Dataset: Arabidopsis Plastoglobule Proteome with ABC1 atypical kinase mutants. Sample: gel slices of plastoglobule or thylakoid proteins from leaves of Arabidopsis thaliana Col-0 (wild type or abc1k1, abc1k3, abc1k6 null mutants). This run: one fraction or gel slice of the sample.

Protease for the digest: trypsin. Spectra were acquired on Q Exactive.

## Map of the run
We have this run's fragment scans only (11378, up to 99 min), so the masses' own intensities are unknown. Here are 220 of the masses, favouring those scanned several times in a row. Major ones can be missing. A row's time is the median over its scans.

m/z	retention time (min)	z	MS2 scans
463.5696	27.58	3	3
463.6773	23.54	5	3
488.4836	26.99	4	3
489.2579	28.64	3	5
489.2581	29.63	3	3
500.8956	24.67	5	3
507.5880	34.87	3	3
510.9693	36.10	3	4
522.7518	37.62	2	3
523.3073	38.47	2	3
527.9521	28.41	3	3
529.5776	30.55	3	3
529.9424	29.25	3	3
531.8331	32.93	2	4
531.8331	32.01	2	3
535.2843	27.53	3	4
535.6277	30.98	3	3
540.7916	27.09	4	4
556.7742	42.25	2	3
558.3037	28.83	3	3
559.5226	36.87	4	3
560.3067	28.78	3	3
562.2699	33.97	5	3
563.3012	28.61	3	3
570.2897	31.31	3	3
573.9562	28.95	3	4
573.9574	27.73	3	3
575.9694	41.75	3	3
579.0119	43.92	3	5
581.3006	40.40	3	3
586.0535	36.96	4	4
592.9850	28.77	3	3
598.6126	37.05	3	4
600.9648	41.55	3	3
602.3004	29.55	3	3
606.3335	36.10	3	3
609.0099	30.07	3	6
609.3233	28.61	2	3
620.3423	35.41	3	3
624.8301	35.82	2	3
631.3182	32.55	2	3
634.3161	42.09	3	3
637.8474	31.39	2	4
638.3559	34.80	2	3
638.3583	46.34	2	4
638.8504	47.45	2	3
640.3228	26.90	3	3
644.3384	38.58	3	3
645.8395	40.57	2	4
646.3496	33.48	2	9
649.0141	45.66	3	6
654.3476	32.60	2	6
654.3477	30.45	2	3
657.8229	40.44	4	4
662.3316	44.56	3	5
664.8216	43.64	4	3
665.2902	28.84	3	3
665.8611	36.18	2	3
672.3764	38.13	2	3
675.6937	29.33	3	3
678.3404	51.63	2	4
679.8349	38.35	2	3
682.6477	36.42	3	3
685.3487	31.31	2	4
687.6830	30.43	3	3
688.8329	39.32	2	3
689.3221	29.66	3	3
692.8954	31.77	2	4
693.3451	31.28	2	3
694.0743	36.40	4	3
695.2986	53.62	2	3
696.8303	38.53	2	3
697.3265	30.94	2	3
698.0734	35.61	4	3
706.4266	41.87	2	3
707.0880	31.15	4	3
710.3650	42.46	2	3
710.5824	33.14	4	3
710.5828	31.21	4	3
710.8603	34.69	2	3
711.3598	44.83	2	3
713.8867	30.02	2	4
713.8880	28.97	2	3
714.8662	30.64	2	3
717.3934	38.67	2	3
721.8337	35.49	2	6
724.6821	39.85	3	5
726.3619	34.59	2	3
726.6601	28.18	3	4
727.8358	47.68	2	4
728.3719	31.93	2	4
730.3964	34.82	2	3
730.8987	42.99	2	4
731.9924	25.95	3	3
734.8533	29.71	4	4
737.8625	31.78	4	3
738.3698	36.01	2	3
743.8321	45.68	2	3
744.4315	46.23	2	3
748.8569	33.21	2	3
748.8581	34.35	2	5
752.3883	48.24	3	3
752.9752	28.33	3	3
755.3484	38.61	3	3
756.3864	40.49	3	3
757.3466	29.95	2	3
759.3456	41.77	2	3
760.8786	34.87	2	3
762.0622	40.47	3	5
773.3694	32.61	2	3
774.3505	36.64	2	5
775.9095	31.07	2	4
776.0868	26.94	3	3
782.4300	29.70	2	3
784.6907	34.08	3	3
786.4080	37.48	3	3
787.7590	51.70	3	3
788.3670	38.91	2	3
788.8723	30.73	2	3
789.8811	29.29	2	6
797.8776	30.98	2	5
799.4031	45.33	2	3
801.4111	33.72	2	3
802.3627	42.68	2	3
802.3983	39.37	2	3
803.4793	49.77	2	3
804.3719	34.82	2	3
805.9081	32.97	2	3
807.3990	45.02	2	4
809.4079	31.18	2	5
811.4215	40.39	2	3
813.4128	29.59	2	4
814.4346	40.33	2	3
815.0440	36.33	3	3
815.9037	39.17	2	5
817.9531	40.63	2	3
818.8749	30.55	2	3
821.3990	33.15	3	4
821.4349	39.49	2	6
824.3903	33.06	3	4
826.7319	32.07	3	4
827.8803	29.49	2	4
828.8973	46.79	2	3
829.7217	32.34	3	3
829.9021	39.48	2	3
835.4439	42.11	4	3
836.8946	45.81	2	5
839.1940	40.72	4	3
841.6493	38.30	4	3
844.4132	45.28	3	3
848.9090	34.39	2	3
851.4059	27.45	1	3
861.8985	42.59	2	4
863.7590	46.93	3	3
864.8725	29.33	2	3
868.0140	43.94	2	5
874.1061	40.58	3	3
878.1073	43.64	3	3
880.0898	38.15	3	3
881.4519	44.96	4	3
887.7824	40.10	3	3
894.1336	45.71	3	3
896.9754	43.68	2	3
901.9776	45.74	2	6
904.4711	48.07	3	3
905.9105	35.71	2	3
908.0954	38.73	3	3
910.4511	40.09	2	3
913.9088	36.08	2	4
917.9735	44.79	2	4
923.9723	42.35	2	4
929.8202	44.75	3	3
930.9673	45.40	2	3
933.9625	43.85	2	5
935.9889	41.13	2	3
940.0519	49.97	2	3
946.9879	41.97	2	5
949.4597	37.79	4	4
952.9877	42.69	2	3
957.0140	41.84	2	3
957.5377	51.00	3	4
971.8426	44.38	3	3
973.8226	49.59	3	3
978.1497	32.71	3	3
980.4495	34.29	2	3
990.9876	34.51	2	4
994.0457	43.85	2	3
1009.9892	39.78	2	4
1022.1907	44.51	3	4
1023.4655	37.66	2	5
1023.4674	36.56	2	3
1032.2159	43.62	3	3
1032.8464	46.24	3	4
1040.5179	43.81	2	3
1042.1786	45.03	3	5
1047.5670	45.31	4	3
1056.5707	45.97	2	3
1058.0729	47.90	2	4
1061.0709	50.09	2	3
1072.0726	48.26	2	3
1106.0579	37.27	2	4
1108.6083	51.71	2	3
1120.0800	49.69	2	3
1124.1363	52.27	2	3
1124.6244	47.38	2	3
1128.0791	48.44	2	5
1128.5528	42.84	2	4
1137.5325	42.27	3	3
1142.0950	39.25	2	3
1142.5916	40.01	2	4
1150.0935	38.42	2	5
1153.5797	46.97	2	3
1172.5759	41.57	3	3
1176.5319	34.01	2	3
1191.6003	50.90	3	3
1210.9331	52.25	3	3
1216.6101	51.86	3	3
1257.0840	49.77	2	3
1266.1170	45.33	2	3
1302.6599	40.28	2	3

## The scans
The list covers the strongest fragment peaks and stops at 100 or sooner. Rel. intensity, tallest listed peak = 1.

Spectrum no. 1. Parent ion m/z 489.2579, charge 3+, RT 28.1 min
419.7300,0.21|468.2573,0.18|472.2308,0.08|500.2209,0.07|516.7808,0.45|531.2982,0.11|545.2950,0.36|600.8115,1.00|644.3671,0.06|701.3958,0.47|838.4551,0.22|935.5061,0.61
Top hit: TFQGPPHGIQVER (confident, 99%)
From: Ribulose bisphosphate carboxylase large chain (rbcL, O03042)
Peak labels:
644.3671 y5
701.3958 y6
838.4551 y7
419.7300 y7(2+)
935.5061 y8
468.2573 y8(2+)
516.7808 y9(2+)
545.2950 y10(2+)
600.8115 y11-NH3(2+)

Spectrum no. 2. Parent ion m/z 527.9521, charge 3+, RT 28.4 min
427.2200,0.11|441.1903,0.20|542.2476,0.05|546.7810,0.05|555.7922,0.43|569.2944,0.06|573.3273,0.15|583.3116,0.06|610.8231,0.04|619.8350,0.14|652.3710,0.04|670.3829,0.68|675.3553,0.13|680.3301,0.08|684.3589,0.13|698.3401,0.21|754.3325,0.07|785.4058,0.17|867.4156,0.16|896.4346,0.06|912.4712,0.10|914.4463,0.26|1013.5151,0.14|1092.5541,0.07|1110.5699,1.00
Top hit: TIEKPVEDPSELPK (confident, 99%)
From: Glutamine synthetase, chloroplastic/mitochondrial (GLN2, Q43127)
Peak labels:
573.3273 y5
670.3829 y6
785.4058 y7
914.4463 y8
1013.5151 y9
1110.5699 y10
555.7922 y10(2+)
619.8350 y11(2+)
684.3589 y12(2+)
912.4712 b8
652.3710 y6-H2O
896.4346 y8-H2O
1092.5541 y10-H2O
546.7810 y10-H2O(2+)
610.8231 y11-H2O(2+)
675.3553 y12-H2O(2+)
427.2200 int PSEL

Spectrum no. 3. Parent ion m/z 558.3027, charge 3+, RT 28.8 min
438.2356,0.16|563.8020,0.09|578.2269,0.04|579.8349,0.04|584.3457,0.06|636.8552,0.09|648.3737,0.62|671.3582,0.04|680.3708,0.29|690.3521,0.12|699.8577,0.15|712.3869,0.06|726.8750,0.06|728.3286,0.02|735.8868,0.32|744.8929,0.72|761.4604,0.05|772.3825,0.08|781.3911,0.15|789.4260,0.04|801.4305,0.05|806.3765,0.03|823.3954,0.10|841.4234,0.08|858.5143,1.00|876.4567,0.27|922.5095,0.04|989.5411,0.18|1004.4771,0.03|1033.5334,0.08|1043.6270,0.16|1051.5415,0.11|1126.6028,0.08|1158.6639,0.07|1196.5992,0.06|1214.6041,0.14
Top hit: AIESNDGKPLPLYQK (confident, 99%)
From: Mitochondrial dicarboxylate/tricarboxylate transporter DTC (DTC, Q9C5M0)
Peak labels:
438.2356 y3
648.3737 y5
761.4604 y6
858.5143 y7
1043.6270 y9
1158.6639 y10
579.8349 y10(2+)
636.8552 y11(2+)
680.3708 y12(2+)
744.8929 y13(2+)
801.4305 y14(2+)
699.8577 b13(2+)
671.3582 y12-H2O(2+)
735.8868 y13-H2O(2+)
584.3457 int PLPLY

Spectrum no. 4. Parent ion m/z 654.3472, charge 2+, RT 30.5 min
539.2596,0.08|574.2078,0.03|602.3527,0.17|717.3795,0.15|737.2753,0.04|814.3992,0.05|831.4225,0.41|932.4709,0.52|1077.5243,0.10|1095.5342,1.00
Top hit: LVYTNDGGEIVK (fairly confident, 90%)
From: Ferredoxin--NADP reductase, leaf isozyme 1, chloroplastic (LFNR1, Q9FKW6)
Peak labels:
602.3527 y6
717.3795 y7
831.4225 y8
932.4709 y9
1095.5342 y10
814.3992 y8-NH3
1077.5243 y10-H2O

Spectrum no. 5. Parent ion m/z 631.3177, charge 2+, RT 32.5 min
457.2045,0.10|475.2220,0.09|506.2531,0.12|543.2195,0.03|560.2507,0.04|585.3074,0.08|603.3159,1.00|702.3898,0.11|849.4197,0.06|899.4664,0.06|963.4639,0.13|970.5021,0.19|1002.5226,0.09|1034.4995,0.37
Top hit: NIANM[Oxidation]VPPFDK (confident, 99%)
From: Beta carbonic anhydrase 1, chloroplastic (BCA1, P27140) (or a close relative)
Peak labels:
603.3159 y5
702.3898 y6
849.4197 y7
963.4639 y8
1034.4995 y9
560.2507 b5
585.3074 y5-H2O
899.4664 y8-CH4SO
970.5021 y9-CH4SO
543.2195 b5-NH3

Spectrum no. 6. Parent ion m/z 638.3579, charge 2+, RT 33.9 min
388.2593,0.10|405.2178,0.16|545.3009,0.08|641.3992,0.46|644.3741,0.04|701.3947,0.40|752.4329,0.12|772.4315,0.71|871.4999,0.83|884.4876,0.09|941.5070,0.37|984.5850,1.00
Top hit: YQIVAGVIEQR (confident, 99%)
From: Protein RETICULATA-RELATED 4, chloroplastic (RER4, Q94CJ5)
Peak labels:
545.3009 y4
644.3741 y5
701.3947 y6
772.4315 y7
871.4999 y8
984.5850 y9
405.2178 b3

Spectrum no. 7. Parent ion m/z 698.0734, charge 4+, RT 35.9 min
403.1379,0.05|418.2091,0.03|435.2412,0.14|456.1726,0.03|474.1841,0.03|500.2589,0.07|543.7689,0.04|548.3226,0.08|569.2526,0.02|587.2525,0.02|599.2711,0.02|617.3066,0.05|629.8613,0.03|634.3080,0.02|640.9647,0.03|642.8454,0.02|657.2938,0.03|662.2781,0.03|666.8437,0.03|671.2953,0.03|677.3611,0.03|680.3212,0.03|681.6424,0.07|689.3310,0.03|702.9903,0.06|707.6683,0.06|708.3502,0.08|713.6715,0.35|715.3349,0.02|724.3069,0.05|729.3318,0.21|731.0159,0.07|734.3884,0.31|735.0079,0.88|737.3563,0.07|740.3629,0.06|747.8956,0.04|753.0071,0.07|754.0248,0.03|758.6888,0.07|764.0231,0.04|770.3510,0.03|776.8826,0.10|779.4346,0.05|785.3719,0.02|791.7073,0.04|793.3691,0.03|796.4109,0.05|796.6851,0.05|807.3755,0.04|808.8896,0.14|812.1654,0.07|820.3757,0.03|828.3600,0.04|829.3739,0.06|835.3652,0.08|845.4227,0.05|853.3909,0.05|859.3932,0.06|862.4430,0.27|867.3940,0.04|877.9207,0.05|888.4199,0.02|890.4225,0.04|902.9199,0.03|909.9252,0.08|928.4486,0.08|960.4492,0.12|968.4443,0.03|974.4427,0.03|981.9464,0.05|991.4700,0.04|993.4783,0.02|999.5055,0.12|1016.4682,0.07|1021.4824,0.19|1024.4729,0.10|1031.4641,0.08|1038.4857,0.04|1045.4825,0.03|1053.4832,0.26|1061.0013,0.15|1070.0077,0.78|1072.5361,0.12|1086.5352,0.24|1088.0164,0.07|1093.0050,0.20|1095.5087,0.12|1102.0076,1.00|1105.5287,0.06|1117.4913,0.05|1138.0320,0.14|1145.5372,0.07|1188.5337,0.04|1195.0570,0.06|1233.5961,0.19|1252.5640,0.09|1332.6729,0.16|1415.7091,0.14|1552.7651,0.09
Top hit: ITADDAPGETW[Oxidation]HM[Oxidation]VFSHQGEIPYR (fairly confident, 85%) / none of these (doubtful, 15%)
From: Ferredoxin--NADP reductase, leaf isozyme 2, chloroplastic (LFNR2, Q8W493)
Peak labels:
435.2412 y3
548.3226 y4
677.3611 y5
734.3884 y6
862.4430 y7
999.5055 y8
500.2589 y8(2+)
1086.5352 y9
543.7689 y9(2+)
1233.5961 y10
617.3066 y10(2+)
1332.6729 y11
666.8437 y11(2+)
740.3629 y12(2+)
808.8896 y13(2+)
909.9252 y14(2+)
960.4492 y15(2+)
1053.4832 y17(2+)
1102.0076 y18(2+)
735.0079 y18(3+)
758.6888 y19(3+)
1195.0570 y20(2+)
1252.5640 y21(2+)
835.3652 y21(3+)
418.2091 y3-NH3
845.4227 y7-NH3
1415.7091 y12-CH4SO
1552.7651 y13-CH4SO
928.4486 y15-CH4SO(2+)
1016.4682 y16-NH3(2+)
1021.4824 y17-CH4SO(2+)
1070.0077 y18-CH4SO(2+)
1093.0050 y18-H2O(2+)
569.2526 b6-H2O
587.2525 int PGETW[Oxidation]
724.3069 int PGETW[Oxidation]H

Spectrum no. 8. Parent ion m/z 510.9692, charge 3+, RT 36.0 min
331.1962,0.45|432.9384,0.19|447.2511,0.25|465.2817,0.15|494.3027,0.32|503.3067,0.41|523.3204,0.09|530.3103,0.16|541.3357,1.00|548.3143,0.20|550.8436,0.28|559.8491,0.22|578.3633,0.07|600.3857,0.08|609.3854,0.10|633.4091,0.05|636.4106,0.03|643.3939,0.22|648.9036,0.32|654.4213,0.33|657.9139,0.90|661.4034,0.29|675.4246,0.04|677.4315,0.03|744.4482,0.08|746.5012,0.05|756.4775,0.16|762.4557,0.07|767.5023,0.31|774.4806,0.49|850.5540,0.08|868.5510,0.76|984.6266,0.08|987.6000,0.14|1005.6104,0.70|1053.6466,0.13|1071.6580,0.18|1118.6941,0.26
Top hit: SEPVIHTLLPLSPK (confident, 99%)
From: ATP synthase gamma chain 1, chloroplastic (ATPC1, Q01908)
Peak labels:
331.1962 y3
541.3357 y5
654.4213 y6
767.5023 y7
868.5510 y8
1005.6104 y9
503.3067 y9(2+)
1118.6941 y10
559.8491 y10(2+)
609.3854 y11(2+)
657.9139 y12(2+)
523.3204 y5-H2O
636.4106 y6-H2O
987.6000 y9-H2O
494.3027 y9-H2O(2+)
550.8436 y10-H2O(2+)
600.3857 y11-H2O(2+)
648.9036 y12-H2O(2+)
465.2817 int IHTL
661.4034 int PVIHTL

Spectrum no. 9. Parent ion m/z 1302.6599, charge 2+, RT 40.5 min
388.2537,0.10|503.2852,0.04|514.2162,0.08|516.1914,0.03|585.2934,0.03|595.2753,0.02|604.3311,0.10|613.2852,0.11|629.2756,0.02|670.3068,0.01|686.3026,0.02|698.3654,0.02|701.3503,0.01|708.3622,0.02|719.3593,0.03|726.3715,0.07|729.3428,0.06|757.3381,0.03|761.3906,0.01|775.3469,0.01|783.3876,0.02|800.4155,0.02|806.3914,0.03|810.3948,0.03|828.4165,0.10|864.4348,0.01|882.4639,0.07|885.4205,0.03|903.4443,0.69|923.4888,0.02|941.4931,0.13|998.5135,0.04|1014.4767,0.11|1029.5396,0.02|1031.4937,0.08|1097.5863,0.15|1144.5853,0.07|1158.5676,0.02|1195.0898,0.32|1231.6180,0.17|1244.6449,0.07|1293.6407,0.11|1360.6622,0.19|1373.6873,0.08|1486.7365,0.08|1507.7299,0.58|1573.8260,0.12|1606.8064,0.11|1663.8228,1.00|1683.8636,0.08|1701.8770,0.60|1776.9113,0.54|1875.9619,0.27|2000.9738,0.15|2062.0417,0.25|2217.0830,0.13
Top hit: SKPETGEVIGVFESLQPSDTDLGAK (confident, 99%)
From: Oxygen-evolving enhancer protein 1-1, chloroplastic (PSBO1, P23321) (or a close relative)
Peak labels:
388.2537 y4
503.2852 y5
604.3311 y6
719.3593 y7
806.3914 y8
903.4443 y9
1031.4937 y10
1144.5853 y11
1231.6180 y12
1360.6622 y13
1507.7299 y14
1606.8064 y15
1663.8228 y16
1776.9113 y17
1875.9619 y18
2062.0417 y20
1195.0898 y23(2+)
729.3428 b7
828.4165 b8
941.4931 b9
998.5135 b10
1097.5863 b11
1244.6449 b12
1373.6873 b13
1573.8260 b15
1701.8770 b16
2000.9738 b19
2217.0830 b21
701.3503 y7-H2O
885.4205 y9-H2O
1014.4767 y10-NH3
810.3948 b8-H2O
923.4888 b9-H2O
1683.8636 b16-H2O
800.4155 a8
1293.6407 prec-H2O(2+)
514.2162 int PETGE
516.1914 int PSDTD
613.2852 int PETGEV
629.2756 int PSDTDL

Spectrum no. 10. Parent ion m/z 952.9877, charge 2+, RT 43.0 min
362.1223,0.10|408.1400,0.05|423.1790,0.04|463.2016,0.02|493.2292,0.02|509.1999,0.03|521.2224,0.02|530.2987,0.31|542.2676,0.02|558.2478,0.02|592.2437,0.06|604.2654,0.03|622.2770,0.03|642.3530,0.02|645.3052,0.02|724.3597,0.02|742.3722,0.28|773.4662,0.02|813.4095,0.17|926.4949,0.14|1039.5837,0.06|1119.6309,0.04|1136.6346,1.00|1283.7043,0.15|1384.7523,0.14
Top hit: [Formyl]-YSEITFPILAPDPATNK (tentative, 55%) / YS[Formyl]EITFPILAPDPATNK (doubtful, 30%) / none of these (doubtful, 15%)
From: Cytochrome f (petA, P56771)
Peak labels for the first candidate:
530.2987 y5
742.3722 y7
813.4095 y8
926.4949 y9
1039.5837 y10
1136.6346 y11
1283.7043 y12
642.3530 y12(2+)
1384.7523 y13
408.1400 b3
521.2224 b4
622.2770 b5
724.3597 y7-H2O
604.2654 b5-H2O
493.2292 a4

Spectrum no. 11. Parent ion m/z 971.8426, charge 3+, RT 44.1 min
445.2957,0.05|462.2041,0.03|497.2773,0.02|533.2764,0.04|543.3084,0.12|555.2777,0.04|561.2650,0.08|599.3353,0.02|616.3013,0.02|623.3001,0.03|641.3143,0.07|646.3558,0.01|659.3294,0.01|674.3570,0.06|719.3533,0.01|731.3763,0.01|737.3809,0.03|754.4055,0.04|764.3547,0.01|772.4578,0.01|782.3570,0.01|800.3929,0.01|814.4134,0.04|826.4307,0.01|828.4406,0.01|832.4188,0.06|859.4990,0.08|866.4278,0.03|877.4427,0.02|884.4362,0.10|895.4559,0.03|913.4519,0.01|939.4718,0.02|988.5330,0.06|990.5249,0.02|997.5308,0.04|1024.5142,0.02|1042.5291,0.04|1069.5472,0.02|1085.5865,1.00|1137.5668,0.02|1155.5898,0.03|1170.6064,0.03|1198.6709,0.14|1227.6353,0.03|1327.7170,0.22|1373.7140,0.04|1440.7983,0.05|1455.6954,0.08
Top hit: FEQGVIGTPQLTDSIEIPESVEVLGQK (confident, 99%)
From: Probable plastid-lipid-associated protein 1, chloroplastic (PAP1, O81439)
Peak labels:
772.4578 y7
859.4990 y8
988.5330 y9
1085.5865 y10
1198.6709 y11
1327.7170 y12
1440.7983 y13
462.2041 b4
561.2650 b5
674.3570 b6
731.3763 b7
832.4188 b8
1170.6064 b11
814.4134 b8-H2O
1455.6954 b14-H2O
533.2764 a5
646.3558 a6
555.2777 int PQLTD
641.3143 int PESVEV

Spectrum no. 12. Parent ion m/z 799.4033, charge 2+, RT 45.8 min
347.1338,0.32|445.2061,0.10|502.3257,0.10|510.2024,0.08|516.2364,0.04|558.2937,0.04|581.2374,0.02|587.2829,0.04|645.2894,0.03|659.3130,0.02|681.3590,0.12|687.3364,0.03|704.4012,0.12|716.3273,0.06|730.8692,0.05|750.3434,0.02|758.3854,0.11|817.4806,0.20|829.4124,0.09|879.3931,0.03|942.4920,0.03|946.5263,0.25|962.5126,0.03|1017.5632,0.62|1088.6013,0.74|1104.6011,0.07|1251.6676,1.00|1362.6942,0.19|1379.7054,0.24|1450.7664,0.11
Top hit: MTNFASKNKAAQMR (fairly confident, 85%) / none of these (doubtful, 15%)
From: Protein transport Sec1a (SEC1A, Q9C5P7)
Peak labels:
704.4012 y6
946.5263 y8
1104.6011 y10
1251.6676 y11
347.1338 b3

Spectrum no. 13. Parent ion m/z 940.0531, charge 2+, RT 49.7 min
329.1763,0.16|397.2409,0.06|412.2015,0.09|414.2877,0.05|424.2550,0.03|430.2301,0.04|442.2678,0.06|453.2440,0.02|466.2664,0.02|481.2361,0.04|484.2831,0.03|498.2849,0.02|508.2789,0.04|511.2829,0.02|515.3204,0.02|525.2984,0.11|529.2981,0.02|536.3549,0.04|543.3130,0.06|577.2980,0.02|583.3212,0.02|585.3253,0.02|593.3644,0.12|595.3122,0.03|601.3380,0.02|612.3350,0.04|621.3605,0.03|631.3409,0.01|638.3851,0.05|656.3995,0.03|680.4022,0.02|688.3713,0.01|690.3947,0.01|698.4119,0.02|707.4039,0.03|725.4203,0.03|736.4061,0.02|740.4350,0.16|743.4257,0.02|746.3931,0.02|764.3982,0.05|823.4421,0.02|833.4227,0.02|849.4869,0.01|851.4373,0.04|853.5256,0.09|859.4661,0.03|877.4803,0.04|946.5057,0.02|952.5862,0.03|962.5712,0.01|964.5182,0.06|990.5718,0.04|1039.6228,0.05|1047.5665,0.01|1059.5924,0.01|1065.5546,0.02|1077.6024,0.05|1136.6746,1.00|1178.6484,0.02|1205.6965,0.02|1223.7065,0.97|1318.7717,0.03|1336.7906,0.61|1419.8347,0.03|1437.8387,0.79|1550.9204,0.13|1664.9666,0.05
Top hit: ITNLTLSPSVIFGYLLK (confident, 99%)
From: Photosystem II CP43 reaction center protein (psbC, P56778)
Peak labels:
593.3644 y5
740.4350 y6
853.5256 y7
952.5862 y8
1039.6228 y9
1136.6746 y10
1223.7065 y11
1336.7906 y12
1437.8387 y13
1550.9204 y14
1664.9666 y15
442.2678 b4
543.3130 b5
656.3995 b6
743.4257 b7
1205.6965 y11-H2O
1318.7717 y12-H2O
1419.8347 y13-H2O
424.2550 b4-H2O
525.2984 b5-H2O
638.3851 b6-H2O
725.4203 b7-H2O
515.3204 a5
430.2301 int TNLT
601.3380 int PSVIFG

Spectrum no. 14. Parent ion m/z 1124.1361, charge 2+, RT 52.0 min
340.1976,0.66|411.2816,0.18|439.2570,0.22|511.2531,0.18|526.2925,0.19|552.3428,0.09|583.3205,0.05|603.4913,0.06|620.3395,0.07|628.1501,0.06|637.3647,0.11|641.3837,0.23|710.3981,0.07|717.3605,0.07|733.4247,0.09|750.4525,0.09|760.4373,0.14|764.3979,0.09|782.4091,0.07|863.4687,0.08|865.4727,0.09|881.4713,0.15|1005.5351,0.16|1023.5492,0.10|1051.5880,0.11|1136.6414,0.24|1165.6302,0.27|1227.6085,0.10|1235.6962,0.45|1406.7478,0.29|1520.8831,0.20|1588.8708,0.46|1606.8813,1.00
Top hit: ALGLPNAIDGTLVGNLSPELVLA (fairly confident, 90%)
From: Thiamine thiazole synthase, chloroplastic (THI1, Q38814)
Peak labels:
641.3837 y6
637.3647 b7
750.4525 b8
865.4727 b9
1023.5492 b11
1136.6414 b12
1235.6962 b13
1406.7478 b15
1606.8813 b17
710.3981 y7-H2O
620.3395 b7-NH3
733.4247 b8-NH3
1005.5351 b11-H2O
1588.8708 b17-H2O
439.2570 int PELV
511.2531 int PNAID

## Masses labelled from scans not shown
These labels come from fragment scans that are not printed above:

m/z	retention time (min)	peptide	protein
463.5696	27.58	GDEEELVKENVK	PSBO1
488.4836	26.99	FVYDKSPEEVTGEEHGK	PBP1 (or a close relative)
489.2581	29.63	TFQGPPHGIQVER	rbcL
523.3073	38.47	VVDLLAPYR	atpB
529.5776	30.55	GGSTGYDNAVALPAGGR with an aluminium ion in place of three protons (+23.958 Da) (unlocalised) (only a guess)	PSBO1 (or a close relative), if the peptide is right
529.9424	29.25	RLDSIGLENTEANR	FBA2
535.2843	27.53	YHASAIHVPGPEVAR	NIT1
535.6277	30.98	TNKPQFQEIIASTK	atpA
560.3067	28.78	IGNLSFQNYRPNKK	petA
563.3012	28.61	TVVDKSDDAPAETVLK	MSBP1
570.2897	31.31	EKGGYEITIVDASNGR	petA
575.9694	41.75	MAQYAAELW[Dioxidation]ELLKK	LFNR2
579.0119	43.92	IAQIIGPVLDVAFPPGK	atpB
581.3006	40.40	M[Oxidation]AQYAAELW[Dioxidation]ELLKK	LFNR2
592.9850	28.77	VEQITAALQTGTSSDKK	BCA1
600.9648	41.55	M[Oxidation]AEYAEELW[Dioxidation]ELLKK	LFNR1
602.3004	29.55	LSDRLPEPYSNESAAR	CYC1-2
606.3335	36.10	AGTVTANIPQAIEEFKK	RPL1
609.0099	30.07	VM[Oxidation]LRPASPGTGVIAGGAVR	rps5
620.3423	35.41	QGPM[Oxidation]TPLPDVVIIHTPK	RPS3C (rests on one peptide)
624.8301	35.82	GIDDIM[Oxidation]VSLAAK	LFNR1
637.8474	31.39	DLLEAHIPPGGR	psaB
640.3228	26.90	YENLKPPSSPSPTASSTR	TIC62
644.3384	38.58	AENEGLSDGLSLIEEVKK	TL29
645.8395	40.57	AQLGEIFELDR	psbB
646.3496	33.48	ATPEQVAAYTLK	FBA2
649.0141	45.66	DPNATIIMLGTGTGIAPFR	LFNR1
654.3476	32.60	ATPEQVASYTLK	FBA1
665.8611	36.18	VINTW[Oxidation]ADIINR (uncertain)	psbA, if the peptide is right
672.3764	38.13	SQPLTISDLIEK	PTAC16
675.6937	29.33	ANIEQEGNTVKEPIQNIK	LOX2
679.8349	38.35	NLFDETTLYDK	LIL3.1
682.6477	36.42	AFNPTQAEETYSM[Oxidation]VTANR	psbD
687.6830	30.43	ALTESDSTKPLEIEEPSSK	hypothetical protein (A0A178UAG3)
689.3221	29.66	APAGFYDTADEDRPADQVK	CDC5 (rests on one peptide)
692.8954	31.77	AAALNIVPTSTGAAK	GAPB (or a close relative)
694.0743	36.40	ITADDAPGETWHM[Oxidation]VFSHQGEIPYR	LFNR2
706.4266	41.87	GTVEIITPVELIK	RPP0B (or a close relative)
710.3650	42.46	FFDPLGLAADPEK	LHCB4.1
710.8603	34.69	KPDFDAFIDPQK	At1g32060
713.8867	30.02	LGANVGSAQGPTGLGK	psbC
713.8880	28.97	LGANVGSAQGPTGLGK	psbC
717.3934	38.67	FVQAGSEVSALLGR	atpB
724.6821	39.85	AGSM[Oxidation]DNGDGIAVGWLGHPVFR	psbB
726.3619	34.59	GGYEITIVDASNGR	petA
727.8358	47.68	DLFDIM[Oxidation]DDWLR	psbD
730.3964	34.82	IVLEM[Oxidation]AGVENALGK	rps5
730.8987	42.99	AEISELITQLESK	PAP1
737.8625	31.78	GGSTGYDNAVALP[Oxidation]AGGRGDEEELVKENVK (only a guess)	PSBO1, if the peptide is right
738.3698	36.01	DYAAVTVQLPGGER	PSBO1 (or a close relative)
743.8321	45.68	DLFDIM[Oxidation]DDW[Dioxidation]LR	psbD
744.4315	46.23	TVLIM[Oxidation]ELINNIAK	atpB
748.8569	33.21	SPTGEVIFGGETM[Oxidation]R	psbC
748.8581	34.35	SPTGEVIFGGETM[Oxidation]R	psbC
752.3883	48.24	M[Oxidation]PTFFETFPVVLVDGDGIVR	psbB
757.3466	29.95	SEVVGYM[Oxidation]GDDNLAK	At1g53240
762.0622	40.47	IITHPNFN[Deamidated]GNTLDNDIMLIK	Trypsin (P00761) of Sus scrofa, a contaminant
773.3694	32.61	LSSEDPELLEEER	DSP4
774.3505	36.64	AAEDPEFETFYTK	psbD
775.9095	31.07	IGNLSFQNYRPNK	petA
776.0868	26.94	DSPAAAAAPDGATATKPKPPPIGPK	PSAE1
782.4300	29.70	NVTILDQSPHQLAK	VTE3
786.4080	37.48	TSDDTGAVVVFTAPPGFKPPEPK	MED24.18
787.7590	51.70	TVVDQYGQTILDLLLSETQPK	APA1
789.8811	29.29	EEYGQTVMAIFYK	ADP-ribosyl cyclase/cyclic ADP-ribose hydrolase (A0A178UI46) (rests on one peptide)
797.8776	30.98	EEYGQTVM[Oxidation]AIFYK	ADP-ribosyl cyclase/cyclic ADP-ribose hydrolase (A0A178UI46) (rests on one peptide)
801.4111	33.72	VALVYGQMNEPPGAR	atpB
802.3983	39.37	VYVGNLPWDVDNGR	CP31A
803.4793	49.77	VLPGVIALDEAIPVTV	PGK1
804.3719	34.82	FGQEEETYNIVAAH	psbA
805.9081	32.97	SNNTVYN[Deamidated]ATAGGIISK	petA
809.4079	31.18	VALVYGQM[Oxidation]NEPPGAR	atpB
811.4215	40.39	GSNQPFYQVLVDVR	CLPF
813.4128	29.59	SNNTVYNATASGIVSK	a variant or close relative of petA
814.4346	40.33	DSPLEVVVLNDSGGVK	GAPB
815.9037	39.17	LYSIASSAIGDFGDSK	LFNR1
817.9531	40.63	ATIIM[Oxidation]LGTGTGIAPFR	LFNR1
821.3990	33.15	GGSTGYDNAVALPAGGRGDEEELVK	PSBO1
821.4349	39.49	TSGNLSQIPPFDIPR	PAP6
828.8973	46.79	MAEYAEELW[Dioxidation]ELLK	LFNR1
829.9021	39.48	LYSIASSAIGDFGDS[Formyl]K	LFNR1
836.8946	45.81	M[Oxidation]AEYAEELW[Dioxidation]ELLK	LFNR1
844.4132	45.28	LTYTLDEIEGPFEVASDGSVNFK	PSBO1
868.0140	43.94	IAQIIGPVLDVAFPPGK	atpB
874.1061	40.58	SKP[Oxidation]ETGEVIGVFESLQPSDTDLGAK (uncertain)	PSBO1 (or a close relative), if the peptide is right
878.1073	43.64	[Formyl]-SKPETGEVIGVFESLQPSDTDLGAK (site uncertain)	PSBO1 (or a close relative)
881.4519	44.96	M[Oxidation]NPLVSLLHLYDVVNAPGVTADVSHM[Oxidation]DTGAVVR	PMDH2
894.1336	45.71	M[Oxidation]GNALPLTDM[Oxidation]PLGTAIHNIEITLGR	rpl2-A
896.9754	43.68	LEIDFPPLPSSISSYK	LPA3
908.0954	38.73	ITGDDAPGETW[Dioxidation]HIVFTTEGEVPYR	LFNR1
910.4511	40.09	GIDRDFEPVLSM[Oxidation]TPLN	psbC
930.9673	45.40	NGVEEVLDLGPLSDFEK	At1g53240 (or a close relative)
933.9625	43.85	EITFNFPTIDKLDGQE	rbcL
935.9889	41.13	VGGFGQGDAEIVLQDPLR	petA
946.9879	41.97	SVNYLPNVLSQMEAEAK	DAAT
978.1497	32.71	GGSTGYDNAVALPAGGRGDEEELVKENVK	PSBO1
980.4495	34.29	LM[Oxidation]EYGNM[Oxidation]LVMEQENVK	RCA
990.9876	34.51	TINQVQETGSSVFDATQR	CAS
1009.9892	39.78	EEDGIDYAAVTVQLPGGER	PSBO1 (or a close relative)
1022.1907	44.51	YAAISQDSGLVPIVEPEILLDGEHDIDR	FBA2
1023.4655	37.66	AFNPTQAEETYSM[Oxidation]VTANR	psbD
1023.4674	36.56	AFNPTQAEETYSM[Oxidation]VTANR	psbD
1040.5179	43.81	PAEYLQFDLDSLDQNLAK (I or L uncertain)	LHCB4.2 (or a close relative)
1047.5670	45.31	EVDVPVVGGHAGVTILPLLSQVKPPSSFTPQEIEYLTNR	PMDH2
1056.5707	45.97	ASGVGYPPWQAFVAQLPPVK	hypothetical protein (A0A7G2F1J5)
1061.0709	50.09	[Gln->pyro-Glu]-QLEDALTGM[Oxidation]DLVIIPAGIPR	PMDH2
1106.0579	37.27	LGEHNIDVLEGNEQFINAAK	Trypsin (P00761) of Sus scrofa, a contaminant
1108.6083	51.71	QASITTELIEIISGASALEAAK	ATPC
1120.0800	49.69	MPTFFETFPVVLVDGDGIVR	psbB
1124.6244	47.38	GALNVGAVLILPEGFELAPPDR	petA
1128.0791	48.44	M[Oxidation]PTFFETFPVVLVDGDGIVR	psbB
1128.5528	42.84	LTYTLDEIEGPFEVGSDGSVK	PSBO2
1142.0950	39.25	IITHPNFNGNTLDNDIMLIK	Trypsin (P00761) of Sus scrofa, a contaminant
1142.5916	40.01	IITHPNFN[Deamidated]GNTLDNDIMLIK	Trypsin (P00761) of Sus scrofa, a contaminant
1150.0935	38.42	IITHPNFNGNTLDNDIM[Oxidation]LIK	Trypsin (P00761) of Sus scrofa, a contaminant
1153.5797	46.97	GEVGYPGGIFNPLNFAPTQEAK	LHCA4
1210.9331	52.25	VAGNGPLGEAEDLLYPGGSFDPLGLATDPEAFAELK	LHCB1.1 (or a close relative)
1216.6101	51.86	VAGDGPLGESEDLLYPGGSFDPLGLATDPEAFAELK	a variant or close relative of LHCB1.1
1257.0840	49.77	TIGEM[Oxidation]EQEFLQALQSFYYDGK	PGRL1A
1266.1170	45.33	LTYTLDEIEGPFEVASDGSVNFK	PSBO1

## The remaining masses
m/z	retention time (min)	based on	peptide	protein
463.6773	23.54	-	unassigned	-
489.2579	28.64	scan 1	TFQGPPHGIQVER	rbcL
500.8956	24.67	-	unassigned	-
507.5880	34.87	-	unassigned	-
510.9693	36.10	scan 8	SEPVIHTLLPLSPK	ATPC1
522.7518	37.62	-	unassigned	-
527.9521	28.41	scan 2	TIEKPVEDPSELPK	GLN2
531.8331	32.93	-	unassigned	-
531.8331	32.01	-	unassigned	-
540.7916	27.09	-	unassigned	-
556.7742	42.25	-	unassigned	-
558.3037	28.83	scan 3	AIESNDGKPLPLYQK	DTC
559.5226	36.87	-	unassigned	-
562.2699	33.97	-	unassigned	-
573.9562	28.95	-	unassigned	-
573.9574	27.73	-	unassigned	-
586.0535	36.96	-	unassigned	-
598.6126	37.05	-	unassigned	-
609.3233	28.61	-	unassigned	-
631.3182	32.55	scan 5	NIANM[Oxidation]VPPFDK	BCA1 (or a close relative)
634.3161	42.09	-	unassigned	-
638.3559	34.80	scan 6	YQIVAGVIEQR	RER4
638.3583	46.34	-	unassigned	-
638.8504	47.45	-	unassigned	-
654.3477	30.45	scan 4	LVYTNDGGEIVK	LFNR1
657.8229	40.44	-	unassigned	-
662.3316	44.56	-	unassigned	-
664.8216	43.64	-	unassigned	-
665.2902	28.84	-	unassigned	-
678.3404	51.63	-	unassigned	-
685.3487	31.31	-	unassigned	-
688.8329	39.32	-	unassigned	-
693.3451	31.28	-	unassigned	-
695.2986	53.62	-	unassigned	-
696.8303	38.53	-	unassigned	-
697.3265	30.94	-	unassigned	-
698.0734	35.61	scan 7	ITADDAPGETW[Oxidation]HM[Oxidation]VFSHQGEIPYR	LFNR2
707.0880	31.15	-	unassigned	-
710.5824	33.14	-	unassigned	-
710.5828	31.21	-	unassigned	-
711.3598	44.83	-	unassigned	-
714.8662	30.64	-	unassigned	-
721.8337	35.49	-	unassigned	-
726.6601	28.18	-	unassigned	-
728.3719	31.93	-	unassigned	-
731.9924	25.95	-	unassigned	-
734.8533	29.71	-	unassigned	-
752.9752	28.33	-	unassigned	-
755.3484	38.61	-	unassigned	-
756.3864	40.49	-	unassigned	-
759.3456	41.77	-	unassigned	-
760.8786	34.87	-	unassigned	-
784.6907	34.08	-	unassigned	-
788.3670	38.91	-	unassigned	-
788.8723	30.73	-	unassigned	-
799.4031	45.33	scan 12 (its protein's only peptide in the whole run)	MTNFASKNKAAQMR	SEC1A (rests on one peptide)
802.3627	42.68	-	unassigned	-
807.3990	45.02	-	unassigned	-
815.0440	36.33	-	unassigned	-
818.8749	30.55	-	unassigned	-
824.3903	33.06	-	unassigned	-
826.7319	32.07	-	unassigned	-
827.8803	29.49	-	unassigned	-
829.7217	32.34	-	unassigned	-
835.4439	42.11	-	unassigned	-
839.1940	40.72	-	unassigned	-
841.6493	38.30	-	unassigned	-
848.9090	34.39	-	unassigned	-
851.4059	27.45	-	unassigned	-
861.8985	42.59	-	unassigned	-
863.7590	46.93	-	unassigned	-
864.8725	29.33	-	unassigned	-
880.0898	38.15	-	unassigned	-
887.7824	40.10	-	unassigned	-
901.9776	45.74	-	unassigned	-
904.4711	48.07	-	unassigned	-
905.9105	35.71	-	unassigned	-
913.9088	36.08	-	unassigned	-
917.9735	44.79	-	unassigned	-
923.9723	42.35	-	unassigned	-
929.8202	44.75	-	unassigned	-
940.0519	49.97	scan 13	ITNLTLSPSVIFGYLLK	psbC
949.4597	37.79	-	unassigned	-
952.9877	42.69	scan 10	[Formyl]-YSEITFPILAPDPATNK (site uncertain)	petA
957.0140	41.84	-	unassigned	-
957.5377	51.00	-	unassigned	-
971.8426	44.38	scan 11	FEQGVIGTPQLTDSIEIPESVEVLGQK	PAP1
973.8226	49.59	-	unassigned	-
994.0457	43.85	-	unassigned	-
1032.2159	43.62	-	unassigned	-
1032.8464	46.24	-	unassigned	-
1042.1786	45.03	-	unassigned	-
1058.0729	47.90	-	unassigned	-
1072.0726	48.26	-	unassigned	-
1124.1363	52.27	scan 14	ALGLPNAIDGTLVGNLSPELVLA	THI1
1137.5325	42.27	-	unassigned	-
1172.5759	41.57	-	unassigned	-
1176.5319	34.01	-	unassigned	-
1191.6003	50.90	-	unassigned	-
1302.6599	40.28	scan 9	SKPETGEVIGVFESLQPSDTDLGAK	PSBO1 (or a close relative)

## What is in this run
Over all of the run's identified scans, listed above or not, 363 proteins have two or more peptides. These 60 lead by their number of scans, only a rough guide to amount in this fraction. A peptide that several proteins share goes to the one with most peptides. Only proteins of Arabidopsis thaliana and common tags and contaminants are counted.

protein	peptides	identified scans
Trypsin (P00761, Sus scrofa), a common contaminant	22	358
Cytochrome f (petA, P56771)	41	241
Oxygen-evolving enhancer protein 1-1, chloroplastic (PSBO1, P23321)	49	236
Photosystem II protein D1 (psbA, P83755)	9	146
Ferredoxin--NADP reductase, leaf isozyme 1, chloroplastic (LFNR1, Q9FKW6)	30	129
Ferredoxin--NADP reductase, leaf isozyme 2, chloroplastic (LFNR2, Q8W493)	22	96
ATP synthase subunit beta, chloroplastic (atpB, P19366)	20	68
Photosystem II CP43 reaction center protein (psbC, P56778)	16	59
Photosystem II D2 protein (psbD, P56761)	12	59
Photosystem II CP47 reaction center protein (psbB, P56777)	12	56
Fructose-bisphosphate aldolase 2, chloroplastic (FBA2, Q944G9)	16	51
Ribulose bisphosphate carboxylase large chain (rbcL, O03042)	21	42
Malate dehydrogenase 2, peroxisomal (PMDH2, Q9ZP05)	17	42
ATP synthase subunit alpha, chloroplastic (atpA, P56757)	18	40
Malate dehydrogenase 1, mitochondrial (At1g53240, Q9ZP06)	15	36
Ribulose bisphosphate carboxylase/oxygenase activase, chloroplastic (RCA, P10896)	13	36
Cysteine synthase, chloroplastic/chromoplastic (OASB, P47999)	19	33
ATP synthase gamma chain 1, chloroplastic (ATPC1, Q01908)	10	31
Calcium sensing receptor, chloroplastic (CAS, Q9FN48)	12	30
Large ribosomal subunit protein uL1c (RPL1, Q9LY66)	13	28
Plastid-lipid-associated protein 6, chloroplastic (PAP6, Q9LW57)	9	27
Probable plastid-lipid-associated protein 1, chloroplastic (PAP1, O81439)	10	26
2-methyl-6-phytyl-1,4-hydroquinone methyltransferase, chloroplastic (VTE3, Q9LY74)	11	25
Protein LPA3 (LPA3, Q8H0W0)	13	24
Phosphoglycerate kinase 1, chloroplastic (PGK1, Q9LD57)	16	23
Nitrilase 1 (NIT1, P32961)	12	23
Thylakoid lumenal 29 kDa protein, chloroplastic (TL29, P82281)	11	23
Lipoxygenase 2, chloroplastic (LOX2, P38418)	15	22
Phosphoglycolate phosphatase 1B, chloroplastic (PGLP1B, P0DKC4)	11	21
Glyceraldehyde-3-phosphate dehydrogenase GAPB, chloroplastic (GAPB, P25857)	11	20
Chlorophyll a-b binding protein CP26, chloroplastic (LHCB5, Q9XF89)	10	19
PGR5-like protein 1A, chloroplastic (PGRL1A, Q8H112)	10	18
Membrane-associated protein VIPP1, chloroplastic (VIPP1, O80796)	10	17
Thiamine thiazole synthase, chloroplastic (THI1, Q38814)	9	17
Glyceraldehyde-3-phosphate dehydrogenase GAPA1, chloroplastic (GAPA1, P25856)	11	16
ATP-dependent zinc metalloprotease FTSH 5, chloroplastic (FTSH5, Q9FH02)	9	16
Phosphoribulokinase, chloroplastic (At1g32060, P25697)	8	16
Light-harvesting complex-like protein 3 isotype 2, chloroplastic (LIL3.2, Q6NKS4)	7	16
Malate dehydrogenase, chloroplastic (At3g47520, Q9SN86)	7	16
Protein PLASTID TRANSCRIPTIONALLY ACTIVE 16, chloroplastic (PTAC16, Q9STF2)	13	15
Allene oxide synthase, chloroplastic (CYP74A, Q96242)	11	15
ADP,ATP carrier protein 1, mitochondrial (AAC1, P31167)	10	15
Protein MET1, chloroplastic (MET1, Q94BS2)	8	15
Prohibitin-2, mitochondrial (PHB2, Q9ZNT7)	7	15
Beta carbonic anhydrase 1, chloroplastic (BCA1, P27140)	7	15
Oxygen-evolving enhancer protein 1-2, chloroplastic (PSBO2, Q9S841)	6	15
Small ribosomal subunit protein uS5c (rps5, P93014)	5	15
31 kDa ribonucleoprotein, chloroplastic (CP31A, Q04836)	5	15
NADPH-dependent alkenal/one oxidoreductase, chloroplastic (AOR, Q9ZUC1)	11	14
Rhodanese-like domain-containing protein 4, chloroplastic (STR4, Q9M158)	9	14
Mitochondrial dicarboxylate/tricarboxylate transporter DTC (DTC, Q9C5M0)	8	14
L-ascorbate peroxidase S, chloroplastic/mitochondrial (APXS, Q42592)	9	13
ATP-dependent zinc metalloprotease FTSH 2, chloroplastic (FTSH2, O80860)	9	13
Probable plastid-lipid-associated protein 2, chloroplastic (PAP2, O49629)	9	13
Chlorophyll a-b binding protein CP29.2, chloroplastic (LHCB4.2, Q9XF88)	7	13
Cytochrome c1 1, heme protein, mitochondrial (CYC1-1, Q9LK29)	7	13
Glycolate oxidase 1 (GLO1, Q9LRR9)	10	12
Large ribosomal subunit protein uL18z (RPL5A, Q8LBI1)	9	12
Soluble inorganic pyrophosphatase 6, chloroplastic (PPA6, Q9LXC9)	8	12
hypothetical protein (At1g52510, A0A178W824)	8	12